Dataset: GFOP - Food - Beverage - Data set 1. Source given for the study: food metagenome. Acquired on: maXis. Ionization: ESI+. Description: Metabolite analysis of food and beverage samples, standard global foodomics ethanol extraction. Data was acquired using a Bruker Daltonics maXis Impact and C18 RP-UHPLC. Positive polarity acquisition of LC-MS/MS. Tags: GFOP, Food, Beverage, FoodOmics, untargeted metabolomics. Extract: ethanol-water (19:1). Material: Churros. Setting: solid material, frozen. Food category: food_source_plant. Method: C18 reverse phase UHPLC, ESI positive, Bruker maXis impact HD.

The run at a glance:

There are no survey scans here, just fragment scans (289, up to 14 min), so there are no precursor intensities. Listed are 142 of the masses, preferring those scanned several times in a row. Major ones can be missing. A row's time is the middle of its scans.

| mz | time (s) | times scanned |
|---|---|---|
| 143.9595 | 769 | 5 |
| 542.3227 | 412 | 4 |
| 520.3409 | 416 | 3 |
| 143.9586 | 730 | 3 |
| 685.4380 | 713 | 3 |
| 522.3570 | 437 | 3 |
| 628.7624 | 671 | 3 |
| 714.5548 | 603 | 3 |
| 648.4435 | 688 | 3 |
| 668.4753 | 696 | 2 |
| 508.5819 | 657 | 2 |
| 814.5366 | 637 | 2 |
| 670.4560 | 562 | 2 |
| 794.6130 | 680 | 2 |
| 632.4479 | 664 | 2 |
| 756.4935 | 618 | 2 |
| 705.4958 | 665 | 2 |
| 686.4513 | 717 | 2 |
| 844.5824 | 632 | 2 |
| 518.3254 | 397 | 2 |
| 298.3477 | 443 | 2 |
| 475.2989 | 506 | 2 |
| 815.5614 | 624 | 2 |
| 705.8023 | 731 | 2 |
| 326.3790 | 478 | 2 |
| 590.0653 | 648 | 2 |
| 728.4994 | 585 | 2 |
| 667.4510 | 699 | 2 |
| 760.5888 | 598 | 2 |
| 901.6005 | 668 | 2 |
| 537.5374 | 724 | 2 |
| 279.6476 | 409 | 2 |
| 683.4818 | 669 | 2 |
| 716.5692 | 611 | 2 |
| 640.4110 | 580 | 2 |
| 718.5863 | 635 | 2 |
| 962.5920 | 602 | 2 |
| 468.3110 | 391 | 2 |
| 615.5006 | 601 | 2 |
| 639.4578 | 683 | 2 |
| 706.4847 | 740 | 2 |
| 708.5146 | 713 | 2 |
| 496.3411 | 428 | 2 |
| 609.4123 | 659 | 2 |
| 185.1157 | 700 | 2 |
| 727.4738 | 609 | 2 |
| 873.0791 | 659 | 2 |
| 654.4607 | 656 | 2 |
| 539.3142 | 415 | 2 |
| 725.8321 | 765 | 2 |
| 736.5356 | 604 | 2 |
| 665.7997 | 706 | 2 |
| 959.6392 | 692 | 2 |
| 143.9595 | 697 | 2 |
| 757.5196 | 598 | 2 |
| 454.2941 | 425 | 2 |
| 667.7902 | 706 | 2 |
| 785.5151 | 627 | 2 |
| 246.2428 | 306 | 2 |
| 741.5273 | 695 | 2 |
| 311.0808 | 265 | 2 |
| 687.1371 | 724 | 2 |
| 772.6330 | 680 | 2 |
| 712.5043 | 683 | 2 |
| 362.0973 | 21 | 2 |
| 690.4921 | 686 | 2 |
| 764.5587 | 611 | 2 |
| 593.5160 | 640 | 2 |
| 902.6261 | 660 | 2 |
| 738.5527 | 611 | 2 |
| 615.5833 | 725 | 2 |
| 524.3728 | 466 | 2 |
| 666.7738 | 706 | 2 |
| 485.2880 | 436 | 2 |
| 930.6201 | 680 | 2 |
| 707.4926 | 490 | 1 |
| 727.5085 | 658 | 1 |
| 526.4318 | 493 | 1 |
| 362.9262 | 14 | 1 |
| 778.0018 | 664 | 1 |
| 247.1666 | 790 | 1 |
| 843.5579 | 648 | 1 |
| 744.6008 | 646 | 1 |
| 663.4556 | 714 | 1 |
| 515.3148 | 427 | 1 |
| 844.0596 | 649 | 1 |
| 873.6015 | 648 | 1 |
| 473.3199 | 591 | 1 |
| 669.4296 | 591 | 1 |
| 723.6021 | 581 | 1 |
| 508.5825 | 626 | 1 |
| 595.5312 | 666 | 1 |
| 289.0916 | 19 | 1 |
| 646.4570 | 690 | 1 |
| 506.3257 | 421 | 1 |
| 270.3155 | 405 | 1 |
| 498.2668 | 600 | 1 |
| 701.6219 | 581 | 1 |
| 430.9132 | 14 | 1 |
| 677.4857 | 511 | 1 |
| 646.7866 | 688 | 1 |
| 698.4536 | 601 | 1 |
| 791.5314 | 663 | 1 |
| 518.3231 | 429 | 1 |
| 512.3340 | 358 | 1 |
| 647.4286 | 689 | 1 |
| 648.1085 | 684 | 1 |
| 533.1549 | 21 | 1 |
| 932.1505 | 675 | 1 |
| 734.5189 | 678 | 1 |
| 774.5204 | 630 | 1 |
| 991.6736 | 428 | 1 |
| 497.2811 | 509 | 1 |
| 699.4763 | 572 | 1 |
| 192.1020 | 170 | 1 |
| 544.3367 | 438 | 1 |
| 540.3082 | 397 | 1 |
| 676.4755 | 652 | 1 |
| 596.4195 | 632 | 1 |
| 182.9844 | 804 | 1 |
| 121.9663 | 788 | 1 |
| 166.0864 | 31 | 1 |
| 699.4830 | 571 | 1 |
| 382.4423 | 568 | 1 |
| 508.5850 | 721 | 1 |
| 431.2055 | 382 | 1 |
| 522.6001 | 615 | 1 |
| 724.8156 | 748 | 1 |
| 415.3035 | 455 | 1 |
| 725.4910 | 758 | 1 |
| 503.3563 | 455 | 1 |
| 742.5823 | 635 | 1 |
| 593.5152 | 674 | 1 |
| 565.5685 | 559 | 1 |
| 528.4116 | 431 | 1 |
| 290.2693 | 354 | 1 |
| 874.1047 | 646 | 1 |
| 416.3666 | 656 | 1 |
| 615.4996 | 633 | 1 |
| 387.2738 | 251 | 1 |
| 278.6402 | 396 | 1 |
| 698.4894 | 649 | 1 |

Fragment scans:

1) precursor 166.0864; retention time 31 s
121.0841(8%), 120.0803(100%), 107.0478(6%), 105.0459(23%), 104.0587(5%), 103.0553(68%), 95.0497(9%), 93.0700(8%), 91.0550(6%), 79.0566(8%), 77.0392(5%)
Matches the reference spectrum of Phenylalanine. Formula C9H11NO2, ion [M+H]+, structure NC(Cc1ccccc1)C(=O)O.
Peaks:
91.0550 C7H7+ benzyl/tropylium
93.0700 C7H9+ (*Cc1ccccc1)
95.0497 C6H7O+ (loss of C3H5NO)
103.0553 C8H7+ (loss of CH5NO2)

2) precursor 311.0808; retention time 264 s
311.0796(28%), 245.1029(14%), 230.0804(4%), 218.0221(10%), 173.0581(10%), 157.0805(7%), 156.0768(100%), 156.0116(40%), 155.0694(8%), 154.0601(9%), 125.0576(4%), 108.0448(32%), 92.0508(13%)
[M+H]+ of C12H14N4O4S, probably Sulfadimethoxine, COc1cc(NS(=O)(=O)c2ccc(N)cc2)nc(OC)n1.
Candidates for C12H14N4O4S [M+H]+, with the chance of each:
Sulfadimethoxine, COc1cc(NS(=O)(=O)c2ccc(N)cc2)nc(OC)n1: 0.79
sulphamoprine, COc1cc(OC)nc(NS(=O)(=O)c2ccc(N)cc2)n1: 0.09
Sulfadoxine, COc1ncnc(NS(=O)(=O)c2ccc(N)cc2)c1OC: 0.05
none of these: 0.07
Peaks:
92.0508 C6H6N+ (*c1ccc(N)cc1)
108.0448 C6H6NO+
156.0116 C6H6NO2S+ (*S(=O)(=O)c1ccc(N)cc1)
156.0768 C6H10N3O2+ (*Nc1cc(OC)nc(OC)n1)
311.0796 C12H15N4O4S+ precursor

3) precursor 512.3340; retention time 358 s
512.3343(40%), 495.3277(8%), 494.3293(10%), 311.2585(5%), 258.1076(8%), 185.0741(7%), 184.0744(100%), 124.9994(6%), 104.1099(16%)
A weak lead: LPC 16:0;O, C24H50NO8P, [M+H]+. This scan alone may not settle the call.
Peaks:
184.0744 C5H15NO4P+
512.3343 C24H51NO8P+ precursor

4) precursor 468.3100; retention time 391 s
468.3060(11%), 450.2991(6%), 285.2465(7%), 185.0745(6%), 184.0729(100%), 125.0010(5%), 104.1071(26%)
Lipid: LPC 14:0 (C22H46NO7P, [M+H]+). Branching and the place of the chain on the backbone are not determined.
Peaks:
104.1071 C5H14NO+
125.0010 C2H6O4P+
450.2991 C22H45NO6P+ (loss of H2O)
468.3060 C22H47NO7P+ precursor

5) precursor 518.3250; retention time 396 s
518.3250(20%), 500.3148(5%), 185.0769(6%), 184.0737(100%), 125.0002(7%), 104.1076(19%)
Lipid: LPC 18:3 (C26H48NO7P, [M+H]+). Double-bond position and branching are not determined.
Peaks:
104.1076 C5H14NO+
125.0002 C2H6O4P+
184.0737 C5H15NO4P+
500.3148 C26H47NO6P+ (loss of H2O)
518.3250 C26H49NO7P+ precursor

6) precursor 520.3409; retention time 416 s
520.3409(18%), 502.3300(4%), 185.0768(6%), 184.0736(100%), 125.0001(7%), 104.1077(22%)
Fragments are those of a lysophosphatidylcholine. Mass fits LPC 18:2, C26H50NO7P, as [M+H]+.
Peaks:
104.1077 C5H14NO+
125.0001 C2H6O4P+
184.0736 C5H15NO4P+
520.3409 C26H51NO7P+ precursor

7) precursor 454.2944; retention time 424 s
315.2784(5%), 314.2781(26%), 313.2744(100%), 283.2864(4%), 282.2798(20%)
Fragments are those of a lysophosphatidylethanolamine. Mass fits LPE 16:0, C21H44NO7P, as [M+H]+.
Peaks:
282.2798 C18H36NO+ (loss of C3H9O6P)
313.2744 C19H37O3+ (loss of C2H8NO4P)

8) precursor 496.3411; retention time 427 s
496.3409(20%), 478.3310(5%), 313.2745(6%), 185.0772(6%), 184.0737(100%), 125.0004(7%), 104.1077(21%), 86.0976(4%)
Lipid: LPC 16:0 (C24H50NO7P, [M+H]+). Branching and the place of the chain on the backbone are not determined.
Peaks:
86.0976 C5H12N+
104.1077 C5H14NO+
125.0004 C2H6O4P+
184.0737 C5H15NO4P+
313.2745 C19H37O3+ (loss of C5H14NO4P)
478.3310 C24H49NO6P+ (loss of H2O)
496.3409 C24H51NO7P+ precursor

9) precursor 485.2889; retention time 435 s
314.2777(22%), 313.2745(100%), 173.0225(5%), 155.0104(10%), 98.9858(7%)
C22H45O9P, seen as [M+H]+: LPG 16:0.
Peaks:
155.0104 C3H8O5P+
173.0225 C3H10O6P+
313.2745 C19H37O3+ (loss of C3H9O6P)

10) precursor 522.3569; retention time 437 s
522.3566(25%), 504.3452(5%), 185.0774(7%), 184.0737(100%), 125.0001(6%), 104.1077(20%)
Lipid: LPC 18:1 (C26H52NO7P, [M+H]+). Double-bond position and branching are not determined.
Peaks:
104.1077 C5H14NO+
125.0001 C2H6O4P+
184.0737 C5H15NO4P+
522.3566 C26H53NO7P+ precursor

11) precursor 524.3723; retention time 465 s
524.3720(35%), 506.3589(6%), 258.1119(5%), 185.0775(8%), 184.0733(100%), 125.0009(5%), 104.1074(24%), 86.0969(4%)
Fragments are those of a lysophosphatidylcholine. Mass fits LPC 18:0, C26H54NO7P, as [M+H]+.
Peaks:
86.0969 C5H12N+
104.1074 C5H14NO+
125.0009 C2H6O4P+
258.1119 C8H21NO6P+
524.3720 C26H55NO7P+ precursor

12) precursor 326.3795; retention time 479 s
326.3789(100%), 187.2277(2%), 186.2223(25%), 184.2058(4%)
[M]+ of C22H48N: Didecyl-dimethylammonium, CCCCCCCCCC[N+](C)(C)CCCCCCCCCC, or an isomer much like it.
Peaks:
186.2223 C12H28N+ (loss of C10H20)
326.3789 C22H48N+ precursor

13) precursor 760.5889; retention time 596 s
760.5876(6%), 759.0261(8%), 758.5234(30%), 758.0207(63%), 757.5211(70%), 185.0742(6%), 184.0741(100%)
Lipid: PC 34:1 (C42H82NO8P, [M+H]+). Sum composition; the individual chains are not resolved.
Peaks:
184.0741 C5H15NO4P+
760.5876 C42H83NO8P+ precursor

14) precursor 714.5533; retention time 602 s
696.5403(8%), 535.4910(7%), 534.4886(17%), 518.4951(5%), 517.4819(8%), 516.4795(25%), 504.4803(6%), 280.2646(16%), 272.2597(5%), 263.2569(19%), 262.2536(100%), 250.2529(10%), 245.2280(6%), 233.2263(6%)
A weak lead: HexCer 34:2;O3, C40H75NO9, [M+H]+.
Peaks:
245.2280 C18H29+
262.2536 C18H32N+
272.2597 C16H34NO2+
280.2646 C18H34NO+
504.4803 C33H62NO2+
516.4795 C34H62NO2+ (loss of C6H14O7)
518.4951 C34H64NO2+ (loss of C6H12O7)

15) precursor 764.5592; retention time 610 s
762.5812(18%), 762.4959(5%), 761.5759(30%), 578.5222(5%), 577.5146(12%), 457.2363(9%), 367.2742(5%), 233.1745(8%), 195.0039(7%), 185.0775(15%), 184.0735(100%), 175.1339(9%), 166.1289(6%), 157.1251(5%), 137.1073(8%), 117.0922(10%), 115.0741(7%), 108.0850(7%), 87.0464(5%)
Level 3: PC O-36:6 | C44H78NO7P | [M+H]+.
Peaks:
117.0922 C6H13O2+
175.1339 C9H19O3+
184.0735 C5H15NO4P+
457.2363 C23H38O7P+

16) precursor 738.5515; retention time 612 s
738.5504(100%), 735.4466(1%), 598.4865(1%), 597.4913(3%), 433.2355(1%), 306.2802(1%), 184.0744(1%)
Probably HexCer 34:1;O3, C40H77NO9, as [M+Na]+. This ion alone may not settle the call.
Peaks:
306.2802 C20H36NO+
597.4913 C39H65O4+
598.4865 C38H64NO4+
738.5504 C40H77NNaO9+ precursor

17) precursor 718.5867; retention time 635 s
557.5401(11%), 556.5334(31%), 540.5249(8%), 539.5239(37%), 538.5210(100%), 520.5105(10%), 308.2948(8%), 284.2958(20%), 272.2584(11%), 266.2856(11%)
Probably HexCer 34:0;O3, C40H79NO9, as [M+H]+.
Peaks:
266.2856 C18H36N+
284.2958 C18H38NO+
520.5105 C34H66NO2+ (loss of C6H14O7)
538.5210 C34H68NO3+ (loss of C6H12O6)
556.5334 C34H70NO4+ (loss of C6H10O5)

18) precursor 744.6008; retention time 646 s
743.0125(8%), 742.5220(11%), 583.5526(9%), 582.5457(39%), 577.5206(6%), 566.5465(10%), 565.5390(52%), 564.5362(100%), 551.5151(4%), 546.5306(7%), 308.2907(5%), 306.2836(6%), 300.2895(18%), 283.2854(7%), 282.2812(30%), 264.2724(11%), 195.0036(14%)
Probably HexCer 36:1;O3, C42H81NO9, as [M+H]+. This scan alone may not settle the call.
Peaks:
282.2812 C18H36NO+
564.5362 C36H70NO3+ (loss of C6H12O6)
565.5390 C40H69O+
577.5206 C37H69O4+ (loss of C5H13NO5)

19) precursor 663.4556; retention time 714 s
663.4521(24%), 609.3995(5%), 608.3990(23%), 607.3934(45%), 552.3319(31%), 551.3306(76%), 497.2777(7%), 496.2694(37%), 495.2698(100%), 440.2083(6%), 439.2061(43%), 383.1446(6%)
[M+H]+, C42H63O4P, CC(C)(C)c1ccc(OP(=O)(Oc2ccc(C(C)(C)C)cc2C(C)(C)C)Oc2ccc(C(C)(C)C)cc2C(C)(C)C)c(C(C)(C)C)c1, Tris(2,4-di-tert-butylphenyl)phosphate [level 2] No standard was run, so an isomer is possible.
Peaks:
439.2061 C26H32O4P+
495.2698 C30H40O4P+ (loss of C12H24)
551.3306 C34H48O4P+ (loss of C8H16)
607.3934 C38H56O4P+ (loss of C4H8)
663.4521 C42H64O4P+ precursor

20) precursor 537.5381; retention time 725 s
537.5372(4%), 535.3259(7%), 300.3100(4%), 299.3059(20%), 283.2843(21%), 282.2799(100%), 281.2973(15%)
[M+H]+ of C34H68N2O2; a weak lead is N-[2-(hexadecanoylamino)ethyl]hexadecanamide, CCCCCCCCCCCCCCCC(=O)NCCNC(=O)CCCCCCCCCCCCCCC or something close to it.
Peaks:
281.2973 C18H37N2+
282.2799 C18H36NO+
537.5372 C34H69N2O2+ precursor

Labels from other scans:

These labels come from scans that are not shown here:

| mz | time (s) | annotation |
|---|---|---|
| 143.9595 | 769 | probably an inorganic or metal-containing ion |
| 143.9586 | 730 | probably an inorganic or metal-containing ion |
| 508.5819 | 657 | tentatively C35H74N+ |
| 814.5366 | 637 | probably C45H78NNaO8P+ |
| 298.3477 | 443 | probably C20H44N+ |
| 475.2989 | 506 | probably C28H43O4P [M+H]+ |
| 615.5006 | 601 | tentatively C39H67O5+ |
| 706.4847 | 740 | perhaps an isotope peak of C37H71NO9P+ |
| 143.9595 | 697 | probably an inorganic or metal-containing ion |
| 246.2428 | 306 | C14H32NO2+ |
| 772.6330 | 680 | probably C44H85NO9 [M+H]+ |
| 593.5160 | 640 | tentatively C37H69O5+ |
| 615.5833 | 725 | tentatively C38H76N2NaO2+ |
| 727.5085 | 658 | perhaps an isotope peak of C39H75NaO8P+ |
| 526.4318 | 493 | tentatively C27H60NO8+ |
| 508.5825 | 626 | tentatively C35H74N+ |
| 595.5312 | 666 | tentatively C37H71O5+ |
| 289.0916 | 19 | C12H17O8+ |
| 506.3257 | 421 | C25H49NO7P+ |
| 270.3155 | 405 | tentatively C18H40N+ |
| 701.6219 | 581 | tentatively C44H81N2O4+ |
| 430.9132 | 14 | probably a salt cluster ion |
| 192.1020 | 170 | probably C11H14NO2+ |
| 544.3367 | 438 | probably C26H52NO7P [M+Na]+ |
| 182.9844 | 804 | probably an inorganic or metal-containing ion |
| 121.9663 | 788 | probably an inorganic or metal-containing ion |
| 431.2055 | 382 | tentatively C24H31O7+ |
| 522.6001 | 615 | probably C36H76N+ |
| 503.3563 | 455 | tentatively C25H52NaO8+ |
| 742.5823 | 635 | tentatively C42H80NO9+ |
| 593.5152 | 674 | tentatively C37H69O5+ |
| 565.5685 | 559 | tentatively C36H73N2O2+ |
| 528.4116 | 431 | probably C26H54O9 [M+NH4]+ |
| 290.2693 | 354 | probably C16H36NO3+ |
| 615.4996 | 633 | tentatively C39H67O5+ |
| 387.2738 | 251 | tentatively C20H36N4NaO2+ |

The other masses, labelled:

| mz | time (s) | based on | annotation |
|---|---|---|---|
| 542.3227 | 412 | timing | probably [M+Na]+ of the molecule that gives 520.3409 (LPC 18:2) |
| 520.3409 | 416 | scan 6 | LPC 18:2, C26H50NO7P [M+H]+ |
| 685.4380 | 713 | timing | probably [M+Na]+ of the molecule that gives 663.4556 (putatively Tris(2,4-di-tert-butylphenyl)phosphate), usually a lab contaminant |
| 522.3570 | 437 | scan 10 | LPC 18:1, C26H52NO7P [M+H]+ |
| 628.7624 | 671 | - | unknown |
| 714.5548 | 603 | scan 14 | tentatively HexCer 34:2;O3, C40H75NO9 [M+H]+ |
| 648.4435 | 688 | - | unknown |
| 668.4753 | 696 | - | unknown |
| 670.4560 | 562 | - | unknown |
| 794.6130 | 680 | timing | probably [M+Na]+ of the molecule that gives 772.6330 (C44H85NO9) |
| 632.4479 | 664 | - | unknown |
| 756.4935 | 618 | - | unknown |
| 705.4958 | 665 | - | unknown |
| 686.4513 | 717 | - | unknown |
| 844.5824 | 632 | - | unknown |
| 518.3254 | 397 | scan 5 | LPC 18:3, C26H48NO7P [M+H]+ |
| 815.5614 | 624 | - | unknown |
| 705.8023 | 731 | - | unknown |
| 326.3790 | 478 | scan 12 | Didecyl-dimethylammonium or an isomer, C22H48N [M]+, usually a lab contaminant |
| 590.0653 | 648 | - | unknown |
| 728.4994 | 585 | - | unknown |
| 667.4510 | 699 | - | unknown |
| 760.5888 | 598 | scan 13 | PC 34:1, C42H82NO8P [M+H]+ |
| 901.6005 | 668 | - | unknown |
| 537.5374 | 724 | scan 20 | tentatively N-[2-(hexadecanoylamino)ethyl]hexadecanamide or an isomer, C34H68N2O2 [M+H]+, usually a lab contaminant |
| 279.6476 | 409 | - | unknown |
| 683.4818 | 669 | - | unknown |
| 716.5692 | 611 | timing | probably [M+H]+ of the molecule that gives 738.5527 (likely HexCer 34:1;O3) |
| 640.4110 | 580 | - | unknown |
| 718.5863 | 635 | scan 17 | likely HexCer 34:0;O3, C40H79NO9 [M+H]+ |
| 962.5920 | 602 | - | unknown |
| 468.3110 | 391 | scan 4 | LPC 14:0, C22H46NO7P [M+H]+ |
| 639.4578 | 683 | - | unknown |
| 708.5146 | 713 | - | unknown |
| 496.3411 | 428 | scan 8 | LPC 16:0, C24H50NO7P [M+H]+ |
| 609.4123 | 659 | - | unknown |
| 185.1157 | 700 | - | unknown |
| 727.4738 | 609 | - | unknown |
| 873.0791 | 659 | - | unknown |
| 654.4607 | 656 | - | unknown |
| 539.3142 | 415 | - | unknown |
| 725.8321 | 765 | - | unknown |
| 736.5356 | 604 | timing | probably [M+Na]+ of the molecule that gives 714.5548 (tentatively HexCer 34:2;O3) |
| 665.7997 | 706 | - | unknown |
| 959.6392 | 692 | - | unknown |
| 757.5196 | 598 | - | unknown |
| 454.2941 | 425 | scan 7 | LPE 16:0, C21H44NO7P [M+H]+ |
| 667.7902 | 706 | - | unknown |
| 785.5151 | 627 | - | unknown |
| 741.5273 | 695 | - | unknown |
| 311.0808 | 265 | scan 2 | likely Sulfadimethoxine, C12H14N4O4S [M+H]+, often an added standard |
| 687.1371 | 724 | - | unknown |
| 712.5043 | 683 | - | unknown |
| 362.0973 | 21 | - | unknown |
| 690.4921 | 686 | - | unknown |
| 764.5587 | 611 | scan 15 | PC O-36:6, C44H78NO7P [M+H]+ |
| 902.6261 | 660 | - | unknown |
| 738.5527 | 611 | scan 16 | likely HexCer 34:1;O3, C40H77NO9 [M+Na]+ |
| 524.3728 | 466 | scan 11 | LPC 18:0, C26H54NO7P [M+H]+ |
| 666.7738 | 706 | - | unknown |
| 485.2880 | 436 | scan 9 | putatively LPG 16:0, C22H45O9P [M+H]+ |
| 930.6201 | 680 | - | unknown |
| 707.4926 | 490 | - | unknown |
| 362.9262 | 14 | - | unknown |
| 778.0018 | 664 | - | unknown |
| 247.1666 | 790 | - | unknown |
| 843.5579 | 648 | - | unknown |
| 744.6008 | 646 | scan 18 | likely HexCer 36:1;O3, C42H81NO9 [M+H]+ |
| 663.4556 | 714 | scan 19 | putatively Tris(2,4-di-tert-butylphenyl)phosphate, C42H63O4P [M+H]+, usually a lab contaminant |
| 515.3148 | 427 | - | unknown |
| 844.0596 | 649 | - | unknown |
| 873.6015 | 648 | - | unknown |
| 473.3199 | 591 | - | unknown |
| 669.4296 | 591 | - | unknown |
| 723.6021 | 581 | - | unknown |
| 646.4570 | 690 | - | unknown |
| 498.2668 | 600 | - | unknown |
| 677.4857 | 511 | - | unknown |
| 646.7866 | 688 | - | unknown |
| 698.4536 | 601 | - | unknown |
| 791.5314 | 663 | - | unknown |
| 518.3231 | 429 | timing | probably [M+Na]+ of the molecule that gives 496.3411 (LPC 16:0) |
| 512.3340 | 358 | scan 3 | tentatively LPC 16:0;O, C24H50NO8P [M+H]+ |
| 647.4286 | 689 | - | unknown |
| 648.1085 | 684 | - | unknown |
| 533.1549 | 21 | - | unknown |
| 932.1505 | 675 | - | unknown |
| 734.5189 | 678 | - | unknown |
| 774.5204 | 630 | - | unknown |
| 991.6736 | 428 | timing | probably [2M+H]+ of the molecule that gives 496.3411 (LPC 16:0) |
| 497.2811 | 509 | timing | probably [M+Na]+ of the molecule that gives 475.2989 (C28H43O4P) |
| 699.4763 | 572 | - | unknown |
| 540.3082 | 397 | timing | probably [M+Na]+ of the molecule that gives 518.3254 (LPC 18:3) |
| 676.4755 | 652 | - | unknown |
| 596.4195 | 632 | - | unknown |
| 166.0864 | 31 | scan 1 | putatively Phenylalanine, C9H11NO2 [M+H]+ |
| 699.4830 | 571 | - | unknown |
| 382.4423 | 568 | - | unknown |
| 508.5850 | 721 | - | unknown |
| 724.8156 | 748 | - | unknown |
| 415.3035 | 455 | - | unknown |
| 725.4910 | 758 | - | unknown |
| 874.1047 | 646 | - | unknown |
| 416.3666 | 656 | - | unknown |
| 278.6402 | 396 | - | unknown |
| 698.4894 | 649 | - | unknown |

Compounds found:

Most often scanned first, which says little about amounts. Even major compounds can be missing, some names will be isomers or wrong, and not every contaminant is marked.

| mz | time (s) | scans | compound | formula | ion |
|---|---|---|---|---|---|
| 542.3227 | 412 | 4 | LPC 18:2 | C26H50NO7P | probably [M+Na]+ |
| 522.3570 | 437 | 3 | LPC 18:1 | C26H52NO7P | [M+H]+ |
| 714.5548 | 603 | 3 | tentatively HexCer 34:2;O3 | C40H75NO9 | [M+H]+ |
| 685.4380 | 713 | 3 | putatively Tris(2,4-di-tert-butylphenyl)phosphate, usually a lab contaminant | C42H63O4P | probably [M+Na]+ |
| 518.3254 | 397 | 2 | LPC 18:3 | C26H48NO7P | [M+H]+ |
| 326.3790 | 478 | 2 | Didecyl-dimethylammonium or an isomer, usually a lab contaminant | C22H48N | [M]+ |
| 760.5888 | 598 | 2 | PC 34:1 | C42H82NO8P | [M+H]+ |
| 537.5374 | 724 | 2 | tentatively N-[2-(hexadecanoylamino)ethyl]hexadecanamide or an isomer, usually a lab contaminant | C34H68N2O2 | [M+H]+ |
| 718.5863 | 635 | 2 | likely HexCer 34:0;O3 | C40H79NO9 | [M+H]+ |
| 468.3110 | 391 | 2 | LPC 14:0 | C22H46NO7P | [M+H]+ |
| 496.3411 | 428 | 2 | LPC 16:0 | C24H50NO7P | [M+H]+ |
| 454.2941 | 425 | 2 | LPE 16:0 | C21H44NO7P | [M+H]+ |
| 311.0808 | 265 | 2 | likely Sulfadimethoxine, often an added standard | C12H14N4O4S | [M+H]+ |
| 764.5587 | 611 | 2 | PC O-36:6 | C44H78NO7P | [M+H]+ |
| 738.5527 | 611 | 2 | likely HexCer 34:1;O3 | C40H77NO9 | [M+Na]+ |
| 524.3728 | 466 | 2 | LPC 18:0 | C26H54NO7P | [M+H]+ |
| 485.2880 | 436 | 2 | putatively LPG 16:0 | C22H45O9P | [M+H]+ |
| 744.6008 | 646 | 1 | likely HexCer 36:1;O3 | C42H81NO9 | [M+H]+ |
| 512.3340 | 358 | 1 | tentatively LPC 16:0;O | C24H50NO8P | [M+H]+ |
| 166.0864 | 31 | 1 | putatively Phenylalanine | C9H11NO2 | [M+H]+ |